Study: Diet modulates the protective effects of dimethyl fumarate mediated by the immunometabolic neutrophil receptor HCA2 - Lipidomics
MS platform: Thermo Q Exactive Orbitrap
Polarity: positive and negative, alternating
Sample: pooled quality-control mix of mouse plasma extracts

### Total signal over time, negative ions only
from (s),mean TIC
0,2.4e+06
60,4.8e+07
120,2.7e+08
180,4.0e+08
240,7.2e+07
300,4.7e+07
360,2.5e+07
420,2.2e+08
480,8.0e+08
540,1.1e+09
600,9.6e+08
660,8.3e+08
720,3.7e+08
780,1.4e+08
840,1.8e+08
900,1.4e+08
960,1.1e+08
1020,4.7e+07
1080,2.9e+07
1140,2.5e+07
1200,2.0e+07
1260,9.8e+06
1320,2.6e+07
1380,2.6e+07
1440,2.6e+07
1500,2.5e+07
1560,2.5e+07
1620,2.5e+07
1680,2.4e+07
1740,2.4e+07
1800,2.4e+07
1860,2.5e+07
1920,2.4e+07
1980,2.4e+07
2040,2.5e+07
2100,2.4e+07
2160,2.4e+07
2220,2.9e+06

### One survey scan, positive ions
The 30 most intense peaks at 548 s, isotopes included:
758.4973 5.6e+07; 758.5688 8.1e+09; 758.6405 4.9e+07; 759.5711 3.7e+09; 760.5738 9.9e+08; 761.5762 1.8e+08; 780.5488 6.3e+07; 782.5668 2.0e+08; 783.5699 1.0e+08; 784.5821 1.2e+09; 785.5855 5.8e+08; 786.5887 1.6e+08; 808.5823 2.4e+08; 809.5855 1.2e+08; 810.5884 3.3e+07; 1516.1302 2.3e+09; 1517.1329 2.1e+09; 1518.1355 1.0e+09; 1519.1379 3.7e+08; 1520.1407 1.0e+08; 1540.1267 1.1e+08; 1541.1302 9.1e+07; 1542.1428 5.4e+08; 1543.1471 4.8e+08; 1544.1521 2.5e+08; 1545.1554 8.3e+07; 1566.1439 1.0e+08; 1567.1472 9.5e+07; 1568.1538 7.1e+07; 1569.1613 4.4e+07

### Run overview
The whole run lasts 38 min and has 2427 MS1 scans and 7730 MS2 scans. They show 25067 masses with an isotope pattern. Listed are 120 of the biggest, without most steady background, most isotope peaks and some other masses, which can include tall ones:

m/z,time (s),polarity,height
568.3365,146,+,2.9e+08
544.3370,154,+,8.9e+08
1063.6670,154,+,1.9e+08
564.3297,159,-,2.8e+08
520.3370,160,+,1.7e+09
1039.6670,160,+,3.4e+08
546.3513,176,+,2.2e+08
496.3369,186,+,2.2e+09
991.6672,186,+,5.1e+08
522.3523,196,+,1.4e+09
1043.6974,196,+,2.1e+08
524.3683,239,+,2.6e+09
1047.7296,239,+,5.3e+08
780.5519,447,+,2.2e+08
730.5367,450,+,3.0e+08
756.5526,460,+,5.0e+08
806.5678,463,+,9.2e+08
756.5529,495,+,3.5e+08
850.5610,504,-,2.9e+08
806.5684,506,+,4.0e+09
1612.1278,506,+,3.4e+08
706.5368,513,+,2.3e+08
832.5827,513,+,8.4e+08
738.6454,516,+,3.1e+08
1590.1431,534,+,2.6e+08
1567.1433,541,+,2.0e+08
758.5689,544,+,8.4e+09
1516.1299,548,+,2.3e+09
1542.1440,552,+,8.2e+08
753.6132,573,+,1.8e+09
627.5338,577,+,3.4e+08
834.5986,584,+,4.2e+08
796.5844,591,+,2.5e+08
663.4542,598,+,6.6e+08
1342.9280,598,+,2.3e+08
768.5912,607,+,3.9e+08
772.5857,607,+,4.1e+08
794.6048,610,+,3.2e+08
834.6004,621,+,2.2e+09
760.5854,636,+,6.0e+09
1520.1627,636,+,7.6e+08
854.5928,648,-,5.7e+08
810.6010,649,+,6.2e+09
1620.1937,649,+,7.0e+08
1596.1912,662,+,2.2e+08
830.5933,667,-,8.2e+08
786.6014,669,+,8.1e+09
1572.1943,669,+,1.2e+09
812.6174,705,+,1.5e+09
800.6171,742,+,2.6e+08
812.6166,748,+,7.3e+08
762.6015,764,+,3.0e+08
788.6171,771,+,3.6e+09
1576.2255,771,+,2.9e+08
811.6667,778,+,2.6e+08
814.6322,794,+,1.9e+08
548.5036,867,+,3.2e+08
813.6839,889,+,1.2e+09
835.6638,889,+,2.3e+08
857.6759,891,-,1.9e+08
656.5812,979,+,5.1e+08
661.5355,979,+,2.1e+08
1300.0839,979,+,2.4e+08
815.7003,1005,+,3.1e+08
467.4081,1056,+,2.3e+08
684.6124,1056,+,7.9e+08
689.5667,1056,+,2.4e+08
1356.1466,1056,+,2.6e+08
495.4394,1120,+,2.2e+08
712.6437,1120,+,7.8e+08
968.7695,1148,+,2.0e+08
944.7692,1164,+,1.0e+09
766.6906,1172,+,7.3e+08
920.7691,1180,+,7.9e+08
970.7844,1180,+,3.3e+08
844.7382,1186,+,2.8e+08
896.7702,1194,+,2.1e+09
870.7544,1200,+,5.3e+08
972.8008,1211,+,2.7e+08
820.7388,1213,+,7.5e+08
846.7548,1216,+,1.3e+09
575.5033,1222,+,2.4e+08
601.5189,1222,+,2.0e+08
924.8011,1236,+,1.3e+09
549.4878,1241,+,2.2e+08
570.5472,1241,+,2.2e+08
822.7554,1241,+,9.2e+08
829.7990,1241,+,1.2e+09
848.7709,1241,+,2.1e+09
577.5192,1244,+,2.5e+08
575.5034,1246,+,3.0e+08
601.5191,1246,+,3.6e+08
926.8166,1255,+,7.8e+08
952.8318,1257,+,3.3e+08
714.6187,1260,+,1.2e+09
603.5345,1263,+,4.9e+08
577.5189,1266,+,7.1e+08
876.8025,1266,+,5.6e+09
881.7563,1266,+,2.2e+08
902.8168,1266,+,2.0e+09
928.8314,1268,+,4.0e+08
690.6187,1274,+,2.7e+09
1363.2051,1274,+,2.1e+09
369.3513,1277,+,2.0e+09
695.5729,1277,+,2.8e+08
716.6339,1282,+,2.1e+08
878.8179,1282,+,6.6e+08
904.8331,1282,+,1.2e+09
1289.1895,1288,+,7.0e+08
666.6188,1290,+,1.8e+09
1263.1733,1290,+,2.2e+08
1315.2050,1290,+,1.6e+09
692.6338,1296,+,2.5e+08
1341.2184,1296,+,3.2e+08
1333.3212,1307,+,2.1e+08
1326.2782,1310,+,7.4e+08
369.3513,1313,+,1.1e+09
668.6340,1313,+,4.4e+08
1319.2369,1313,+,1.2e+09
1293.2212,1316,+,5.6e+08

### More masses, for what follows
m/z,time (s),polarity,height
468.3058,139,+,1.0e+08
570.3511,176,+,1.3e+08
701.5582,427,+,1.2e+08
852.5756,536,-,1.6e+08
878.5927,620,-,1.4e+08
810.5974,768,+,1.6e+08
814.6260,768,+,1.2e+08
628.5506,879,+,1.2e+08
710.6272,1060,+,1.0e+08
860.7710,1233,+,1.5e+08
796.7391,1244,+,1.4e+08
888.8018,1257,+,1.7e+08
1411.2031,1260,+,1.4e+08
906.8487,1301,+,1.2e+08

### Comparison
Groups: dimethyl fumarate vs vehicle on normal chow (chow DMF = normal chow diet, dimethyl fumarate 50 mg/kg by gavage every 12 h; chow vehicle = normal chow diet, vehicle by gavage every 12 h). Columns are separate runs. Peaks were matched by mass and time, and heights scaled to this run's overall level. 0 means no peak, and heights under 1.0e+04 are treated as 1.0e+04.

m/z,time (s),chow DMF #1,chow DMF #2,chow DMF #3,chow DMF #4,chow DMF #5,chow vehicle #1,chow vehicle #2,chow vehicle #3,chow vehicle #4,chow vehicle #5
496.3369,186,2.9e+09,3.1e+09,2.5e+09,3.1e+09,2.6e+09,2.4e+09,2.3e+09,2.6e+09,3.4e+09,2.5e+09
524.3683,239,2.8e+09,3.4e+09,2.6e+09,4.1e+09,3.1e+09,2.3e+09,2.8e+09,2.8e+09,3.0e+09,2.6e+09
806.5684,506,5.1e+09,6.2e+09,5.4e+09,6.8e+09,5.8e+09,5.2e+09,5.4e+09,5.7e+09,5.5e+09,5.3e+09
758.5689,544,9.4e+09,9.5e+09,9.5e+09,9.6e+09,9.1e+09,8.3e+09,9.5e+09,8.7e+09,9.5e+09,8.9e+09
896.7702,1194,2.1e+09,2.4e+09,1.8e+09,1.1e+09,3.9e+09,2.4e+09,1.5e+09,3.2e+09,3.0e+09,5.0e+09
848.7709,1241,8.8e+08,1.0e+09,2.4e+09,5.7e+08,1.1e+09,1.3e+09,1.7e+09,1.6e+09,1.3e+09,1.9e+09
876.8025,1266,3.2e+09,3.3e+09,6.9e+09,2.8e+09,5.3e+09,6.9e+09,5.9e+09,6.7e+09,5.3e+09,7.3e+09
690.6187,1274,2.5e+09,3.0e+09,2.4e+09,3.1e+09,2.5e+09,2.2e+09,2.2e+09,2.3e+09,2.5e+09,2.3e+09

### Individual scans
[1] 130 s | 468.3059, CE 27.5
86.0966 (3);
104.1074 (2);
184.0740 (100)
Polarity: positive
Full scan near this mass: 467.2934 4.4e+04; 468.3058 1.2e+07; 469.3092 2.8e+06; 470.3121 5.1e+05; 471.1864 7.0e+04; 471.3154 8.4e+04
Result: [M+H]+ of LPC 14:0, C22H46NO7P (rule-based lipid annotation).
Assigned peaks:
- 184.0740 = C5H15NO4P+

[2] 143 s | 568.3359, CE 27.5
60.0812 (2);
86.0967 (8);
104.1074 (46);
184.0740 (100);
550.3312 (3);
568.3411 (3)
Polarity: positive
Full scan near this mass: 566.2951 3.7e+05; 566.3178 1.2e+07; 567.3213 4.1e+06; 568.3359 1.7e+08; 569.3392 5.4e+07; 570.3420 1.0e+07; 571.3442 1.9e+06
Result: Lipid LPC 22:6 (C30H50NO7P, [M+H]+), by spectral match.
Assigned peaks:
- 60.0812 = C3H10N+
- 86.0967 = C5H12N+
- 104.1074 = C5H14NO+
- 184.0740 = C5H15NO4P+
- 550.3312 = C30H49NO6P+ (loss of H2O)
- 568.3411 = C30H51NO7P+ (precursor)

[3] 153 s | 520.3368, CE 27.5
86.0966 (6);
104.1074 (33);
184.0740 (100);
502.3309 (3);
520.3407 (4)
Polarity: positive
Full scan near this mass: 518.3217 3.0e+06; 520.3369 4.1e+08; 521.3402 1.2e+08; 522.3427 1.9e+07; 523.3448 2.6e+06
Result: Lipid: LPC 18:2 (C26H50NO7P, [M+H]+).
Assigned peaks:
- 86.0966 = C5H12N+
- 104.1074 = C5H14NO+
- 184.0740 = C5H15NO4P+
- 520.3407 = C26H51NO7P+ (precursor)

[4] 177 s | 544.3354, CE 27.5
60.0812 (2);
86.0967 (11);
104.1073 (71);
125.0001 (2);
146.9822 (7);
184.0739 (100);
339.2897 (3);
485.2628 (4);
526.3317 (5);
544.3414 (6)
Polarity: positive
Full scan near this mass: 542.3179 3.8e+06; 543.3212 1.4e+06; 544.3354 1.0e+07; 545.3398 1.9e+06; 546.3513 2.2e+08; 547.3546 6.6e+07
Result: Lipid LPC 20:4 (C28H50NO7P, [M+H]+); chains and positions are not fixed. Estimated probability 0.92.
Assigned peaks:
- 86.0967 = C5H12N+
- 104.1073 = C5H14NO+
- 184.0739 = C5H15NO4P+
- 526.3317 = C28H49NO6P+ (loss of H2O)
- 544.3414 = C28H51NO7P+ (precursor)

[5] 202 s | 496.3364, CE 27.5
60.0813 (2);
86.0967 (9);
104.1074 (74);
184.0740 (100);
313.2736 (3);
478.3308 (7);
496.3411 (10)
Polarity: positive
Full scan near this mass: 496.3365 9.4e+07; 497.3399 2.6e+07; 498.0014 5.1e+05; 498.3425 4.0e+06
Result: LPC 16:0, C24H50NO7P, [M+H]+ (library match).
Assigned peaks:
- 60.0813 = C3H10N+
- 86.0967 = C5H12N+
- 104.1074 = C5H14NO+
- 184.0740 = C5H15NO4P+
- 313.2736 = C19H37O3+
- 478.3308 = C24H49NO6P+ (loss of H2O)
- 496.3411 = C24H51NO7P+ (precursor)

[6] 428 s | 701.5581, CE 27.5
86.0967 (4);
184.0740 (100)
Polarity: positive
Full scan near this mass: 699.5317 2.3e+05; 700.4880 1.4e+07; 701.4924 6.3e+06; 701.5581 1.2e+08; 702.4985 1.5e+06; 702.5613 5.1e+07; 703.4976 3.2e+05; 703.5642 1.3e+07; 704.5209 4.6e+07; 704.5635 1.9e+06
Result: [M+H]+ of SM 34:2;O2, C39H77N2O6P (rule-based lipid annotation).
Assigned peaks:
- 86.0967 = C5H12N+
- 184.0740 = C5H15NO4P+

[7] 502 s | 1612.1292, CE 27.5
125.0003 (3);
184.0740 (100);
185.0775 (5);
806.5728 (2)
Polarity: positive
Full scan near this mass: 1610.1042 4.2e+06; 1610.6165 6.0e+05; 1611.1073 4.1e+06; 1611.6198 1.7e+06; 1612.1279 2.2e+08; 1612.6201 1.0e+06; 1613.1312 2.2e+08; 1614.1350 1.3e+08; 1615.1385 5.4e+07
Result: Probably PC 38:6, C46H80NO8P, as [2M+H]+. This ion alone may not settle the call. Estimated probability 0.89.
Assigned peaks:
- 184.0740 = C5H15NO4P+

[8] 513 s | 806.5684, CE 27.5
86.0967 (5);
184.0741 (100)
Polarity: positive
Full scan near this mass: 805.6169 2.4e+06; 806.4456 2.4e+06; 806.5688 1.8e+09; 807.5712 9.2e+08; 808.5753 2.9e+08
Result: Appears at about the same time as scan 7, and the two masses fit one molecule, C46H80NO8P, as [2M+H]+ there and [M+H]+ here. Lipid: PC 38:6 (C46H80NO8P, [M+H]+).
Assigned peaks:
- 86.0967 = C5H12N+
- 184.0741 = C5H15NO4P+

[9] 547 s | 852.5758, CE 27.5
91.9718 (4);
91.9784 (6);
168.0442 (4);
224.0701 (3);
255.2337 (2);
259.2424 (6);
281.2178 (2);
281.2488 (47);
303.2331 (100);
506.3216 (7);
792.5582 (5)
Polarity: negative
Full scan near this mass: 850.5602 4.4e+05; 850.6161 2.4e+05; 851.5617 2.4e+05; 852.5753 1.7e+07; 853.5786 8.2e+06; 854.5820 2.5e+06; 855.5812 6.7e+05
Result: Level 3: PC 18:1_20:4 | C46H82NO8P | [M+HCOO]-.
Assigned peaks:
- 259.2424 = C19H31-
- 281.2488 = C18H33O2-
- 303.2331 = C20H31O2-
- 792.5582 = C45H79NO8P- (loss of C2H4O2)

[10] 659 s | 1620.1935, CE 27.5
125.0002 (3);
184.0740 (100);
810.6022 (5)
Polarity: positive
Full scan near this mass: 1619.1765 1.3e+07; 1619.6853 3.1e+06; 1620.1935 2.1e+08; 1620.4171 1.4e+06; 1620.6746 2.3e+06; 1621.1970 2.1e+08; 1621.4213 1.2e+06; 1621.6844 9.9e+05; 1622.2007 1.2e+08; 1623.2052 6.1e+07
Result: Lipid PC 38:4 (C46H84NO8P, [2M+H]+); chains and positions are not fixed. This ion alone may not settle the call. Estimated probability 0.91.
Assigned peaks:
- 184.0740 = C5H15NO4P+

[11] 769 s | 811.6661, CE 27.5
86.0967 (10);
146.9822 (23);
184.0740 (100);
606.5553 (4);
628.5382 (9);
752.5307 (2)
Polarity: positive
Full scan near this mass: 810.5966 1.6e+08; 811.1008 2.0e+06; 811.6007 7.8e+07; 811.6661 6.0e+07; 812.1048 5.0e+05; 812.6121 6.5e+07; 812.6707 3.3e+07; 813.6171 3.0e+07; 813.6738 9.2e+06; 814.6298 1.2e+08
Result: Lipid SM 42:3;O2 (C47H91N2O6P, [M+H]+); chains and positions are not fixed. Estimated probability 0.99.
Assigned peaks:
- 86.0967 = C5H12N+
- 184.0740 = C5H15NO4P+

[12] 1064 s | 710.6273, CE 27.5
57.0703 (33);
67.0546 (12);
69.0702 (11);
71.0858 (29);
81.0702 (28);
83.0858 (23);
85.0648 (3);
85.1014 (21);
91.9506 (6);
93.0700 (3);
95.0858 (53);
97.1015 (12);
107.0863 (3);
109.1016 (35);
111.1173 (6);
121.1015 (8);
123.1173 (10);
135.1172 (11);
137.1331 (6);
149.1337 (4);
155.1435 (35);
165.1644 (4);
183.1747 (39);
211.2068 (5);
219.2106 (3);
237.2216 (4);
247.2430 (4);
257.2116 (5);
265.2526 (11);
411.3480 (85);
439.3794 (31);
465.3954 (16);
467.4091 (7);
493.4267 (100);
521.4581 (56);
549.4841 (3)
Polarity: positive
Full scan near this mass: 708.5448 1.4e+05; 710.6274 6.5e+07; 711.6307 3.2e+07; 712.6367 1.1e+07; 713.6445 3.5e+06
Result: triacylglycerol; TG 40:1; C43H80O6; [M+NH4]+.
Assigned peaks:
- 57.0703 = C4H9+
- 67.0546 = C5H7+
- 69.0702 = C5H9+
- 71.0858 = C5H11+
- 81.0702 = C6H9+
- 83.0858 = C6H11+
- 85.1014 = C6H13+
- 95.0858 = C7H11+
- 97.1015 = C7H13+
- 109.1016 = C8H13+
- 111.1173 = C8H15+
- 121.1015 = C9H13+
- 123.1173 = C9H15+
- 135.1172 = C10H15+
- 137.1331 = C10H17+
- 149.1337 = C11H17+
- 155.1435 = C10H19O+
- 165.1644 = C12H21+
- 183.1747 = C12H23O+
- 211.2068 = C14H27O+
- 257.2116 = C15H29O3+
- 265.2526 = C18H33O+
- 411.3480 = C25H47O4+
- 439.3794 = C27H51O4+
- 465.3954 = C29H53O4+
- 467.4091 = C29H55O4+
- 493.4267 = C31H57O4+
- 521.4581 = C33H61O4+

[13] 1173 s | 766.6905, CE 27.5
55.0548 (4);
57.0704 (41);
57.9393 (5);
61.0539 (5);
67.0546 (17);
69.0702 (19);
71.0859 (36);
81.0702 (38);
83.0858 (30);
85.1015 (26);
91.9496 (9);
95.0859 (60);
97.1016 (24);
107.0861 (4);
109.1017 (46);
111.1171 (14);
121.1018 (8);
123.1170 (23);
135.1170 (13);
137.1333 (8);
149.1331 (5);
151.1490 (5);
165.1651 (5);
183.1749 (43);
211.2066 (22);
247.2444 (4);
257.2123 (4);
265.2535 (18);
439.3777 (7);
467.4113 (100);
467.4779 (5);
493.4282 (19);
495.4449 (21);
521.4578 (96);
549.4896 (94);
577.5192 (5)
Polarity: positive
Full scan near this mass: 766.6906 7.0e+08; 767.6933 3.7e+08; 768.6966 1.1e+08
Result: triacylglycerol; TG 44:1; C47H88O6; [M+NH4]+.
Assigned peaks:
- 57.0704 = C4H9+
- 67.0546 = C5H7+
- 69.0702 = C5H9+
- 71.0859 = C5H11+
- 81.0702 = C6H9+
- 83.0858 = C6H11+
- 85.1015 = C6H13+
- 95.0859 = C7H11+
- 97.1016 = C7H13+
- 109.1017 = C8H13+
- 111.1171 = C8H15+
- 121.1018 = C9H13+
- 123.1170 = C9H15+
- 135.1170 = C10H15+
- 137.1333 = C10H17+
- 149.1331 = C11H17+
- 151.1490 = C11H19+
- 165.1651 = C12H21+
- 183.1749 = C12H23O+
- 211.2066 = C14H27O+
- 257.2123 = C15H29O3+
- 265.2535 = C18H33O+
- 439.3777 = C27H51O4+
- 467.4113 = C29H55O4+
- 493.4282 = C31H57O4+
- 495.4449 = C31H59O4+
- 521.4578 = C33H61O4+
- 549.4896 = C35H65O4+
- 577.5192 = C37H69O4+

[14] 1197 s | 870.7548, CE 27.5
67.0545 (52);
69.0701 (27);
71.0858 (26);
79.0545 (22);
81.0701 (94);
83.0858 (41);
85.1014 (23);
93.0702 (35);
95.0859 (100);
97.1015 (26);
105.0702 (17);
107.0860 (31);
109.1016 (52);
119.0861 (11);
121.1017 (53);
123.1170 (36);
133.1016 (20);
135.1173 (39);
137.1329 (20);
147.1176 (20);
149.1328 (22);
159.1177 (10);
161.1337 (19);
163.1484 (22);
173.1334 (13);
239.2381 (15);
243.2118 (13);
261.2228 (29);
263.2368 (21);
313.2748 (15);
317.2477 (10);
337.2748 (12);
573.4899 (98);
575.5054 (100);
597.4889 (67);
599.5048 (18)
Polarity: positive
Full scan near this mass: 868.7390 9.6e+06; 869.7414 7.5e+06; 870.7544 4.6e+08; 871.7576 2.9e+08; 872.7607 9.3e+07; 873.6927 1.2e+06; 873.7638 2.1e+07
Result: [M+NH4]+ of TG 52:5, C55H96O6 (rule-based lipid annotation).
Assigned peaks:
- 67.0545 = C5H7+
- 69.0701 = C5H9+
- 71.0858 = C5H11+
- 79.0545 = C6H7+
- 81.0701 = C6H9+
- 83.0858 = C6H11+
- 85.1014 = C6H13+
- 93.0702 = C7H9+
- 95.0859 = C7H11+
- 97.1015 = C7H13+
- 105.0702 = C8H9+
- 107.0860 = C8H11+
- 109.1016 = C8H13+
- 119.0861 = C9H11+
- 121.1017 = C9H13+
- 123.1170 = C9H15+
- 133.1016 = C10H13+
- 135.1173 = C10H15+
- 137.1329 = C10H17+
- 147.1176 = C11H15+
- 149.1328 = C11H17+
- 159.1177 = C12H15+
- 161.1337 = C12H17+
- 163.1484 = C12H19+
- 173.1334 = C13H17+
- 239.2381 = C16H31O+
- 243.2118 = C18H27+
- 261.2228 = C18H29O+
- 263.2368 = C18H31O+
- 313.2748 = C19H37O3+
- 317.2477 = C21H33O2+
- 337.2748 = C21H37O3+
- 573.4899 = C37H65O4+
- 575.5054 = C37H67O4+
- 597.4889 = C39H65O4+
- 599.5048 = C39H67O4+

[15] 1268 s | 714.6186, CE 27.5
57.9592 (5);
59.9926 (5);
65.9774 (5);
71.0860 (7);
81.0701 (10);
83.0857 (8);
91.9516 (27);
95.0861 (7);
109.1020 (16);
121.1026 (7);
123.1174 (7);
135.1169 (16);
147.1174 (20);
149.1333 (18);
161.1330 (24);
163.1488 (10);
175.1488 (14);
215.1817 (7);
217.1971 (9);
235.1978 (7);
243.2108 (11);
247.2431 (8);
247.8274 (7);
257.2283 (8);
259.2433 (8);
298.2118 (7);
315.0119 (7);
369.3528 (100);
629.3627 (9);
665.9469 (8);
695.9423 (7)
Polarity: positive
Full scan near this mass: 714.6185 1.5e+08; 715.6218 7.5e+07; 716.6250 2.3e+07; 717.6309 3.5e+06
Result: Lipid: CE 22:6 (C49H76O2, [M+NH4]+).
Assigned peaks:
- 71.0860 = C5H11+
- 81.0701 = C6H9+
- 83.0857 = C6H11+
- 95.0861 = C7H11+
- 109.1020 = C8H13+
- 121.1026 = C9H13+
- 123.1174 = C9H15+
- 135.1169 = C10H15+
- 147.1174 = C11H15+
- 149.1333 = C11H17+
- 161.1330 = C12H17+
- 163.1488 = C12H19+
- 175.1488 = C13H19+
- 215.1817 = C16H23+
- 217.1971 = C16H25+
- 243.2108 = C18H27+
- 247.2431 = C18H31+
- 257.2283 = C19H29+
- 259.2433 = C19H31+
- 369.3528 = C27H45+

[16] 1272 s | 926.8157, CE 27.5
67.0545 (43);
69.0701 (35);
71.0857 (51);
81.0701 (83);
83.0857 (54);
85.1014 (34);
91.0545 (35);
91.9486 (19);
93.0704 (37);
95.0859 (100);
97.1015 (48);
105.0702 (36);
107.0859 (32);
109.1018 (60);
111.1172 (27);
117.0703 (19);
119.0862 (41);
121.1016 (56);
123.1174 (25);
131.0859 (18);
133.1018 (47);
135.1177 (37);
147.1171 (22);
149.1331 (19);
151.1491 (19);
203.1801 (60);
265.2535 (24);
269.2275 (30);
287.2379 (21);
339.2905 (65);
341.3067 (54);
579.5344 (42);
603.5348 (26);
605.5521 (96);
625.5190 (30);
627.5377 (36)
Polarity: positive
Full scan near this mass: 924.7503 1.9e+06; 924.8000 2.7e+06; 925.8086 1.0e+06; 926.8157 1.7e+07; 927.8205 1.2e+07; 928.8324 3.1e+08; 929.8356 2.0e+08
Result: Level 3: TG 56:5 | C59H104O6 | [M+NH4]+.
Assigned peaks:
- 67.0545 = C5H7+
- 69.0701 = C5H9+
- 71.0857 = C5H11+
- 81.0701 = C6H9+
- 83.0857 = C6H11+
- 85.1014 = C6H13+
- 91.0545 = C7H7+
- 93.0704 = C7H9+
- 95.0859 = C7H11+
- 97.1015 = C7H13+
- 105.0702 = C8H9+
- 107.0859 = C8H11+
- 109.1018 = C8H13+
- 111.1172 = C8H15+
- 117.0703 = C9H9+
- 119.0862 = C9H11+
- 121.1016 = C9H13+
- 123.1174 = C9H15+
- 131.0859 = C10H11+
- 133.1018 = C10H13+
- 135.1177 = C10H15+
- 147.1171 = C11H15+
- 149.1331 = C11H17+
- 151.1491 = C11H19+
- 203.1801 = C15H23+
- 265.2535 = C18H33O+
- 269.2275 = C20H29+
- 287.2379 = C20H31O+
- 339.2905 = C21H39O3+
- 341.3067 = C21H41O3+
- 579.5344 = C37H71O4+
- 603.5348 = C39H71O4+
- 605.5521 = C39H73O4+
- 625.5190 = C41H69O4+
- 627.5377 = C41H71O4+

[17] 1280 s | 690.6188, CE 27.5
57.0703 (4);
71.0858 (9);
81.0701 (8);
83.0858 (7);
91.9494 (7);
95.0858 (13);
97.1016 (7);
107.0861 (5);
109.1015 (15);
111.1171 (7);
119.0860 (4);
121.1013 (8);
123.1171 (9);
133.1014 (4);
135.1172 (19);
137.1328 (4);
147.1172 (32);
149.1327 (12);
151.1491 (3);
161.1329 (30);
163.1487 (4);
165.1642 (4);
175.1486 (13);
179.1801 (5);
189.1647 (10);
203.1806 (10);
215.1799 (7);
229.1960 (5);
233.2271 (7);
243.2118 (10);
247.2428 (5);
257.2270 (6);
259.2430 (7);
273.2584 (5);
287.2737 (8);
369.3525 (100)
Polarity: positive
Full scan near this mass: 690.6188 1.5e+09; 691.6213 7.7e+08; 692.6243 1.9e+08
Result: CE 20:4, C47H76O2, [M+NH4]+; cholesteryl ester by its class-specific fragments.
Assigned peaks:
- 57.0703 = C4H9+
- 71.0858 = C5H11+
- 81.0701 = C6H9+
- 83.0858 = C6H11+
- 95.0858 = C7H11+
- 97.1016 = C7H13+
- 107.0861 = C8H11+
- 109.1015 = C8H13+
- 111.1171 = C8H15+
- 121.1013 = C9H13+
- 123.1171 = C9H15+
- 135.1172 = C10H15+
- 137.1328 = C10H17+
- 147.1172 = C11H15+
- 149.1327 = C11H17+
- 161.1329 = C12H17+
- 163.1487 = C12H19+
- 175.1486 = C13H19+
- 179.1801 = C13H23+
- 189.1647 = C14H21+
- 203.1806 = C15H23+
- 215.1799 = C16H23+
- 229.1960 = C17H25+
- 233.2271 = C17H29+
- 243.2118 = C18H27+
- 247.2428 = C18H31+
- 257.2270 = C19H29+
- 259.2430 = C19H31+
- 273.2584 = C20H33+
- 287.2737 = C21H35+
- 369.3525 = C27H45+

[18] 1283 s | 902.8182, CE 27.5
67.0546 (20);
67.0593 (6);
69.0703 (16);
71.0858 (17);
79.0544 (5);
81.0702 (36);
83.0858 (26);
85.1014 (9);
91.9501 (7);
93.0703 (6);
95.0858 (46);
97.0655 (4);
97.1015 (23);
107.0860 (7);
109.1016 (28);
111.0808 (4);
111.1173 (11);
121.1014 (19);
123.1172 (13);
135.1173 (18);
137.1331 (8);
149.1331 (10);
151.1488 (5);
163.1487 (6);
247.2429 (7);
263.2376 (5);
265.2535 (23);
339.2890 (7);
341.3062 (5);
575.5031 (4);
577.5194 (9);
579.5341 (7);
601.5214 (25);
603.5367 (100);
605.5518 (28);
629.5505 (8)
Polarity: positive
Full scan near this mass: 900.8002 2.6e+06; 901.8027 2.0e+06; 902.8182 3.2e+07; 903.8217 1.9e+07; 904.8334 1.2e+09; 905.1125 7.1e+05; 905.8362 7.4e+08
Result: triacylglycerol; TG 54:3; C57H104O6; [M+NH4]+.
Assigned peaks:
- 67.0546 = C5H7+
- 69.0703 = C5H9+
- 71.0858 = C5H11+
- 79.0544 = C6H7+
- 81.0702 = C6H9+
- 83.0858 = C6H11+
- 85.1014 = C6H13+
- 93.0703 = C7H9+
- 95.0858 = C7H11+
- 97.1015 = C7H13+
- 107.0860 = C8H11+
- 109.1016 = C8H13+
- 111.1173 = C8H15+
- 121.1014 = C9H13+
- 123.1172 = C9H15+
- 135.1173 = C10H15+
- 137.1331 = C10H17+
- 149.1331 = C11H17+
- 151.1488 = C11H19+
- 163.1487 = C12H19+
- 247.2429 = C18H31+
- 263.2376 = C18H31O+
- 265.2535 = C18H33O+
- 339.2890 = C21H39O3+
- 341.3062 = C21H41O3+
- 575.5031 = C37H67O4+
- 577.5194 = C37H69O4+
- 579.5341 = C37H71O4+
- 601.5214 = C39H69O4+
- 603.5367 = C39H71O4+
- 605.5518 = C39H73O4+
- 629.5505 = C41H73O4+

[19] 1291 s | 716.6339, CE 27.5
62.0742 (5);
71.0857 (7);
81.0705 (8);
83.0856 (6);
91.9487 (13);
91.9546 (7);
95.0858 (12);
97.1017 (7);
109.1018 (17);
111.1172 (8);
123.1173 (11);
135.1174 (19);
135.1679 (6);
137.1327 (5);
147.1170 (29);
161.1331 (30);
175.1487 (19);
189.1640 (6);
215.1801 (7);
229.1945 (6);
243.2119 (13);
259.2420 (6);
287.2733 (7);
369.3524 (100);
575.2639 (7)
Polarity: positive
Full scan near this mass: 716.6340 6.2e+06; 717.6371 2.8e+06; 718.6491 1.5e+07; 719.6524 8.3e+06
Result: Lipid: CE 22:5 (C49H78O2, [M+NH4]+).
Assigned peaks:
- 71.0857 = C5H11+
- 81.0705 = C6H9+
- 83.0856 = C6H11+
- 95.0858 = C7H11+
- 97.1017 = C7H13+
- 109.1018 = C8H13+
- 111.1172 = C8H15+
- 123.1173 = C9H15+
- 135.1174 = C10H15+
- 137.1327 = C10H17+
- 147.1170 = C11H15+
- 161.1331 = C12H17+
- 175.1487 = C13H19+
- 189.1640 = C14H21+
- 215.1801 = C16H23+
- 229.1945 = C17H25+
- 243.2119 = C18H27+
- 259.2420 = C19H31+
- 287.2733 = C21H35+
- 369.3524 = C27H45+

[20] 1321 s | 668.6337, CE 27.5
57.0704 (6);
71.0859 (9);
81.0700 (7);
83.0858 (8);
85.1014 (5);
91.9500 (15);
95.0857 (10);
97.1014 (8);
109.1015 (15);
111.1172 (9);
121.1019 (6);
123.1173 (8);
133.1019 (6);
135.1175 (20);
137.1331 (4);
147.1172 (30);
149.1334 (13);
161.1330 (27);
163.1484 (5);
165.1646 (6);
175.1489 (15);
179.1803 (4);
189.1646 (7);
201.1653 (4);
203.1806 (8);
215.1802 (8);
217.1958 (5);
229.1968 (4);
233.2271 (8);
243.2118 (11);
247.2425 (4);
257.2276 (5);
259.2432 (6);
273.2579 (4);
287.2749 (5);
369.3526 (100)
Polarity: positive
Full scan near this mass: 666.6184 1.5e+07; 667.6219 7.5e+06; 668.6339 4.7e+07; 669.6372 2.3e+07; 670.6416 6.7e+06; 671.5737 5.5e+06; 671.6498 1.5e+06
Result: cholesteryl ester; CE 18:1; C45H78O2; [M+NH4]+.
Assigned peaks:
- 57.0704 = C4H9+
- 71.0859 = C5H11+
- 81.0700 = C6H9+
- 83.0858 = C6H11+
- 85.1014 = C6H13+
- 95.0857 = C7H11+
- 97.1014 = C7H13+
- 109.1015 = C8H13+
- 111.1172 = C8H15+
- 121.1019 = C9H13+
- 123.1173 = C9H15+
- 133.1019 = C10H13+
- 135.1175 = C10H15+
- 137.1331 = C10H17+
- 147.1172 = C11H15+
- 149.1334 = C11H17+
- 161.1330 = C12H17+
- 163.1484 = C12H19+
- 165.1646 = C12H21+
- 175.1489 = C13H19+
- 179.1803 = C13H23+
- 189.1646 = C14H21+
- 201.1653 = C15H21+
- 203.1806 = C15H23+
- 215.1802 = C16H23+
- 217.1958 = C16H25+
- 229.1968 = C17H25+
- 233.2271 = C17H29+
- 243.2118 = C18H27+
- 247.2425 = C18H31+
- 257.2276 = C19H29+
- 259.2432 = C19H31+
- 273.2579 = C20H33+
- 287.2749 = C21H35+
- 369.3526 = C27H45+

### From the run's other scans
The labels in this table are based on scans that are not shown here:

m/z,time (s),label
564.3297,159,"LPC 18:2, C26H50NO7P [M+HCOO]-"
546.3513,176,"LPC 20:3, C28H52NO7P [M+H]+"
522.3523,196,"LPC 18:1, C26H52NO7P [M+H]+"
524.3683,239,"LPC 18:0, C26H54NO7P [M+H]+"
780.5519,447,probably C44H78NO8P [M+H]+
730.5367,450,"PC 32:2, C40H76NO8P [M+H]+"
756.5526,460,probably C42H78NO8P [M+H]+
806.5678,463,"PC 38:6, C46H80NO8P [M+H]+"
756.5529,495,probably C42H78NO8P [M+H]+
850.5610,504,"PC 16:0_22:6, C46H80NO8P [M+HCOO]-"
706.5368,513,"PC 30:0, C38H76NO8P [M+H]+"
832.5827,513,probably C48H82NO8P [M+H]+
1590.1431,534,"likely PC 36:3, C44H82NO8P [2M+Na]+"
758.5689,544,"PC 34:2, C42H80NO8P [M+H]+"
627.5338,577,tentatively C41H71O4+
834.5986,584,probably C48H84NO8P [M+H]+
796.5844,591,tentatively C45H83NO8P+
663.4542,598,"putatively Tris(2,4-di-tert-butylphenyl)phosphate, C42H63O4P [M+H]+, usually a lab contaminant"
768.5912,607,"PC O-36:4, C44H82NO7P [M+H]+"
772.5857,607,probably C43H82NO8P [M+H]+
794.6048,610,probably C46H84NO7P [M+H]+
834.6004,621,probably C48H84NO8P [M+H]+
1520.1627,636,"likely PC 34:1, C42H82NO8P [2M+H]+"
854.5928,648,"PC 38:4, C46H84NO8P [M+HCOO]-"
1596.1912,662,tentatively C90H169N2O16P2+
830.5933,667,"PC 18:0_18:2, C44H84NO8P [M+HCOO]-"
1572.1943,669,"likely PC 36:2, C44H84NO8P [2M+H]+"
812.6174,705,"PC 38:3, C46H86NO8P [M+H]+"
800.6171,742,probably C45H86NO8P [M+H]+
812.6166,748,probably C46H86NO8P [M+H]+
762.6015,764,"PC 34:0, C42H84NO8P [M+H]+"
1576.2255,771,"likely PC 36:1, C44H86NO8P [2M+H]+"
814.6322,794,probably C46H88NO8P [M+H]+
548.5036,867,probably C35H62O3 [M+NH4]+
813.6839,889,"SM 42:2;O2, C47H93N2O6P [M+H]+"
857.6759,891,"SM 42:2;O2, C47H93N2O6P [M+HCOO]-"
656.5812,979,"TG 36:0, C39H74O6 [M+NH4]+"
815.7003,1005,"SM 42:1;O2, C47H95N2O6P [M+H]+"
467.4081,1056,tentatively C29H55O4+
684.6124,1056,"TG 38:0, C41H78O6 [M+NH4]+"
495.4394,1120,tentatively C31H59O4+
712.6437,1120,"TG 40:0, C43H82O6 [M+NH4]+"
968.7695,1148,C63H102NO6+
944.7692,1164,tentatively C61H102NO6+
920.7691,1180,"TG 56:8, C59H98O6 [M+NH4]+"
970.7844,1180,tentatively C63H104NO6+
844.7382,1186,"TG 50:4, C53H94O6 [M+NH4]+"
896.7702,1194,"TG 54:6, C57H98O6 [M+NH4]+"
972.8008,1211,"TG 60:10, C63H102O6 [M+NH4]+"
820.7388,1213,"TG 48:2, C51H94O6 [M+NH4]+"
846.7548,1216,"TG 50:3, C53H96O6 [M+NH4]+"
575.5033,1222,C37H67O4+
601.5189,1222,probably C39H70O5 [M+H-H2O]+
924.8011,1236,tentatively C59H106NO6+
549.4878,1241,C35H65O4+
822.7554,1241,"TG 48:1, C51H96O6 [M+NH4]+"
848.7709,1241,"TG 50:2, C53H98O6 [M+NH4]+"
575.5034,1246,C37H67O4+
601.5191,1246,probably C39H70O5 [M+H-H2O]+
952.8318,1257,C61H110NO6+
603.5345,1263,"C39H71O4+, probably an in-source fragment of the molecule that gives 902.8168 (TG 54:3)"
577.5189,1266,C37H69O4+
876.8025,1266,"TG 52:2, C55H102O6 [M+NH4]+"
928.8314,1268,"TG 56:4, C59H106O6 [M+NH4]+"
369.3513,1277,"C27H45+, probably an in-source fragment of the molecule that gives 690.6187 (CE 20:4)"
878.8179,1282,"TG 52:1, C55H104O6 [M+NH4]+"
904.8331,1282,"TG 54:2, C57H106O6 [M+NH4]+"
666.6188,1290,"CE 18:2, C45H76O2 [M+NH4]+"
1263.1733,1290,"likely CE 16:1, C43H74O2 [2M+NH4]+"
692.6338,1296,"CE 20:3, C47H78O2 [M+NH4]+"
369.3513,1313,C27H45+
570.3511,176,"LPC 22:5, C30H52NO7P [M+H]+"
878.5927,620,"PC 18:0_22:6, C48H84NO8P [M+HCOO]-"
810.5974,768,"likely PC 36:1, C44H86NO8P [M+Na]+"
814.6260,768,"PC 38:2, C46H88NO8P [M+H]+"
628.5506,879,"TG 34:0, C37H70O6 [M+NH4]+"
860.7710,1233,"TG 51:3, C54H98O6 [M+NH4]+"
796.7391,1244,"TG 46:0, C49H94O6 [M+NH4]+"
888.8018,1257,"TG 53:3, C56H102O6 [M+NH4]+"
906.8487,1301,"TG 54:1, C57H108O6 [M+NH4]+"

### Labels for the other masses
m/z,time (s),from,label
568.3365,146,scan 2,"putatively LPC 22:6, C30H50NO7P [M+H]+"
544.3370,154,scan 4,"LPC 20:4, C28H50NO7P [M+H]+"
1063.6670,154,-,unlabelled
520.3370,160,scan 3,"LPC 18:2, C26H50NO7P [M+H]+"
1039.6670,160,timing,probably [2M+H]+ of the molecule that gives 520.3370 (LPC 18:2)
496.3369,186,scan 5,"putatively LPC 16:0, C24H50NO7P [M+H]+"
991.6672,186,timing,probably [2M+H]+ of the molecule that gives 496.3369 (putatively LPC 16:0)
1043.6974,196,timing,probably [2M+H]+ of the molecule that gives 522.3523 (LPC 18:1)
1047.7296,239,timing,probably [2M+H]+ of the molecule that gives 524.3683 (LPC 18:0)
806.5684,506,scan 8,"PC 38:6, C46H80NO8P [M+H]+"
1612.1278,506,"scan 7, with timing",probably [2M+H]+ of the molecule that gives 806.5684 (PC 38:6)
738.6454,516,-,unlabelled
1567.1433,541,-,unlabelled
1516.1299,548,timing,probably [2M+H]+ of the molecule that gives 758.5689 (PC 34:2)
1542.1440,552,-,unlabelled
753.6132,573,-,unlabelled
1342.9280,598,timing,"probably [2M+NH4]+ of the molecule that gives 663.4542 (putatively Tris(2,4-di-tert-butylphenyl)phosphate), usually a lab contaminant"
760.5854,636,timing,probably [M+H]+ of the molecule that gives 1520.1627 (likely PC 34:1)
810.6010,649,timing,probably [M+H]+ of the molecule that gives 1620.1937 (likely PC 38:4)
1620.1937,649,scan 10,"likely PC 38:4, C46H84NO8P [2M+H]+"
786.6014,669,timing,probably [M+H]+ of the molecule that gives 1572.1943 (likely PC 36:2)
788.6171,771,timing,probably [M+H]+ of the molecule that gives 810.5974 (likely PC 36:1)
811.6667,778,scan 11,"SM 42:3;O2, C47H91N2O6P [M+H]+"
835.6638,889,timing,probably [M+Na]+ of the molecule that gives 813.6839 (SM 42:2;O2)
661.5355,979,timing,probably [M+Na]+ of the molecule that gives 656.5812 (TG 36:0)
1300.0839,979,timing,probably [2M+Na]+ of the molecule that gives 656.5812 (TG 36:0)
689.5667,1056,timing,probably [M+Na]+ of the molecule that gives 684.6124 (TG 38:0)
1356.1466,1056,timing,probably [2M+Na]+ of the molecule that gives 684.6124 (TG 38:0)
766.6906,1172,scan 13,"TG 44:1, C47H88O6 [M+NH4]+"
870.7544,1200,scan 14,"TG 52:5, C55H96O6 [M+NH4]+"
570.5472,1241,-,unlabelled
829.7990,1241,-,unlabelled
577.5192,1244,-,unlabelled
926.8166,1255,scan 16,"TG 56:5, C59H104O6 [M+NH4]+"
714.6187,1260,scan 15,"CE 22:6, C49H76O2 [M+NH4]+"
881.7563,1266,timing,probably [M+Na]+ of the molecule that gives 876.8025 (TG 52:2)
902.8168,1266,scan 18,"TG 54:3, C57H104O6 [M+NH4]+"
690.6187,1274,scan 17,"CE 20:4, C47H76O2 [M+NH4]+"
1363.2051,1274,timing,probably [2M+NH4]+ of the molecule that gives 690.6187 (CE 20:4)
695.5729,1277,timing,probably [M+Na]+ of the molecule that gives 690.6187 (CE 20:4)
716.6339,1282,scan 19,"CE 22:5, C49H78O2 [M+NH4]+"
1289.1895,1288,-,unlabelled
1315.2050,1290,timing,probably [2M+NH4]+ of the molecule that gives 666.6188 (CE 18:2)
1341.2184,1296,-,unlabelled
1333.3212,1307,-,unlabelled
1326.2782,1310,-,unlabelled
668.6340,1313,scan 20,"CE 18:1, C45H78O2 [M+NH4]+"
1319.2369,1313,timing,probably [2M+NH4]+ of the molecule that gives 668.6340 (CE 18:1)
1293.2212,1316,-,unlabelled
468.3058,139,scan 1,"LPC 14:0, C22H46NO7P [M+H]+"
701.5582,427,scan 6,"SM 34:2;O2, C39H77N2O6P [M+H]+"
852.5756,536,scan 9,"PC 18:1_20:4, C46H82NO8P [M+HCOO]-"
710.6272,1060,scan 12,"TG 40:1, C43H80O6 [M+NH4]+"
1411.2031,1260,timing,probably [2M+NH4]+ of the molecule that gives 714.6187 (CE 22:6)

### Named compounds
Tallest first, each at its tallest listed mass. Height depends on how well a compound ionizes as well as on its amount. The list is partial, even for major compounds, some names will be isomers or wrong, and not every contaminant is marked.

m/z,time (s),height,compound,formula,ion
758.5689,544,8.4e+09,PC 34:2,C42H80NO8P,[M+H]+
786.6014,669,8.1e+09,likely PC 36:2,C44H84NO8P,probably [M+H]+
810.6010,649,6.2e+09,likely PC 38:4,C46H84NO8P,probably [M+H]+
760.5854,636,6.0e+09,likely PC 34:1,C42H82NO8P,probably [M+H]+
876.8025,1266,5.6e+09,TG 52:2,C55H102O6,[M+NH4]+
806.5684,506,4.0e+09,PC 38:6,C46H80NO8P,[M+H]+
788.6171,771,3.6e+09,likely PC 36:1,C44H86NO8P,probably [M+H]+
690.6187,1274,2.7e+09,CE 20:4,C47H76O2,[M+NH4]+
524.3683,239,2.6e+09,LPC 18:0,C26H54NO7P,[M+H]+
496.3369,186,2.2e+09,putatively LPC 16:0,C24H50NO7P,[M+H]+
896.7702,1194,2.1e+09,TG 54:6,C57H98O6,[M+NH4]+
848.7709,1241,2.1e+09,TG 50:2,C53H98O6,[M+NH4]+
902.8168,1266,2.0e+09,TG 54:3,C57H104O6,[M+NH4]+
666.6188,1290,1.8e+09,CE 18:2,C45H76O2,[M+NH4]+
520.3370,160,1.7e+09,LPC 18:2,C26H50NO7P,[M+H]+
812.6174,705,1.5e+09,PC 38:3,C46H86NO8P,[M+H]+
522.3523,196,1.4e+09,LPC 18:1,C26H52NO7P,[M+H]+
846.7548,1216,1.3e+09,TG 50:3,C53H96O6,[M+NH4]+
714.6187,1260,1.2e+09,CE 22:6,C49H76O2,[M+NH4]+
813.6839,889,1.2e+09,SM 42:2;O2,C47H93N2O6P,[M+H]+
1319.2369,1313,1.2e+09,CE 18:1,C45H78O2,probably [2M+NH4]+
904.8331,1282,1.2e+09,TG 54:2,C57H106O6,[M+NH4]+
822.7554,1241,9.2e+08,TG 48:1,C51H96O6,[M+NH4]+
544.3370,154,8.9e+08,LPC 20:4,C28H50NO7P,[M+H]+
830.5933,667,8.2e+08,PC 18:0_18:2,C44H84NO8P,[M+HCOO]-
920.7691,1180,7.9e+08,TG 56:8,C59H98O6,[M+NH4]+
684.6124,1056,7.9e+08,TG 38:0,C41H78O6,[M+NH4]+
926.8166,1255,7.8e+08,TG 56:5,C59H104O6,[M+NH4]+
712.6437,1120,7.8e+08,TG 40:0,C43H82O6,[M+NH4]+
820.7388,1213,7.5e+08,TG 48:2,C51H94O6,[M+NH4]+
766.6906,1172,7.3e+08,TG 44:1,C47H88O6,[M+NH4]+
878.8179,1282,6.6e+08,TG 52:1,C55H104O6,[M+NH4]+
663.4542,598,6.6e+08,"putatively Tris(2,4-di-tert-butylphenyl)phosphate, usually a lab contaminant",C42H63O4P,[M+H]+
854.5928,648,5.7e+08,PC 38:4,C46H84NO8P,[M+HCOO]-
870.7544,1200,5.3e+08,TG 52:5,C55H96O6,[M+NH4]+
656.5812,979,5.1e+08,TG 36:0,C39H74O6,[M+NH4]+
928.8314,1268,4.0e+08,TG 56:4,C59H106O6,[M+NH4]+
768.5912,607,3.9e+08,PC O-36:4,C44H82NO7P,[M+H]+
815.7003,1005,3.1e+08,SM 42:1;O2,C47H95N2O6P,[M+H]+
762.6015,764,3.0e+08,PC 34:0,C42H84NO8P,[M+H]+
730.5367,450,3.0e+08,PC 32:2,C40H76NO8P,[M+H]+
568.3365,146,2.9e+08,putatively LPC 22:6,C30H50NO7P,[M+H]+
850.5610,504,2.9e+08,PC 16:0_22:6,C46H80NO8P,[M+HCOO]-
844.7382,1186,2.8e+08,TG 50:4,C53H94O6,[M+NH4]+
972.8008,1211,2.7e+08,TG 60:10,C63H102O6,[M+NH4]+
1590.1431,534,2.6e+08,likely PC 36:3,C44H82NO8P,[2M+Na]+
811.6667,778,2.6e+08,SM 42:3;O2,C47H91N2O6P,[M+H]+
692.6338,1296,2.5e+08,CE 20:3,C47H78O2,[M+NH4]+
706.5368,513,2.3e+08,PC 30:0,C38H76NO8P,[M+H]+
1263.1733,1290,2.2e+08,likely CE 16:1,C43H74O2,[2M+NH4]+
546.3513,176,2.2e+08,LPC 20:3,C28H52NO7P,[M+H]+
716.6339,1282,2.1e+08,CE 22:5,C49H78O2,[M+NH4]+
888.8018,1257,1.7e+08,TG 53:3,C56H102O6,[M+NH4]+
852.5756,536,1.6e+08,PC 18:1_20:4,C46H82NO8P,[M+HCOO]-
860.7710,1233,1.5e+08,TG 51:3,C54H98O6,[M+NH4]+
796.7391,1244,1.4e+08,TG 46:0,C49H94O6,[M+NH4]+
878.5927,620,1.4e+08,PC 18:0_22:6,C48H84NO8P,[M+HCOO]-
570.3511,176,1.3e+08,LPC 22:5,C30H52NO7P,[M+H]+
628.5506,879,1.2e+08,TG 34:0,C37H70O6,[M+NH4]+
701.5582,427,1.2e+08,SM 34:2;O2,C39H77N2O6P,[M+H]+
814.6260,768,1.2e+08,PC 38:2,C46H88NO8P,[M+H]+
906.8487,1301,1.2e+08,TG 54:1,C57H108O6,[M+NH4]+
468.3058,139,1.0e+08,LPC 14:0,C22H46NO7P,[M+H]+
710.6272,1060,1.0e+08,TG 40:1,C43H80O6,[M+NH4]+

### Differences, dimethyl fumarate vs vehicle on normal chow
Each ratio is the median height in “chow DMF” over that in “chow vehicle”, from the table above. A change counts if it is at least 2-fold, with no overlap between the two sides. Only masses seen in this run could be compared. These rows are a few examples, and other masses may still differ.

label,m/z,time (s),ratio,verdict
"putatively LPC 16:0, C24H50NO7P [M+H]+",496.3369,186,1.2,no clear change
"LPC 18:0, C26H54NO7P [M+H]+",524.3683,239,1.1,no clear change
"CE 20:4, C47H76O2 [M+NH4]+",690.6187,1274,1.1,no clear change
"PC 38:6, C46H80NO8P [M+H]+",806.5684,506,1.1,no clear change
"PC 34:2, C42H80NO8P [M+H]+",758.5689,544,1.1,no clear change
"TG 54:6, C57H98O6 [M+NH4]+",896.7702,1194,0.7,no clear change
"TG 50:2, C53H98O6 [M+NH4]+",848.7709,1241,0.62,no clear change
"TG 52:2, C55H102O6 [M+NH4]+",876.8025,1266,0.49,no clear change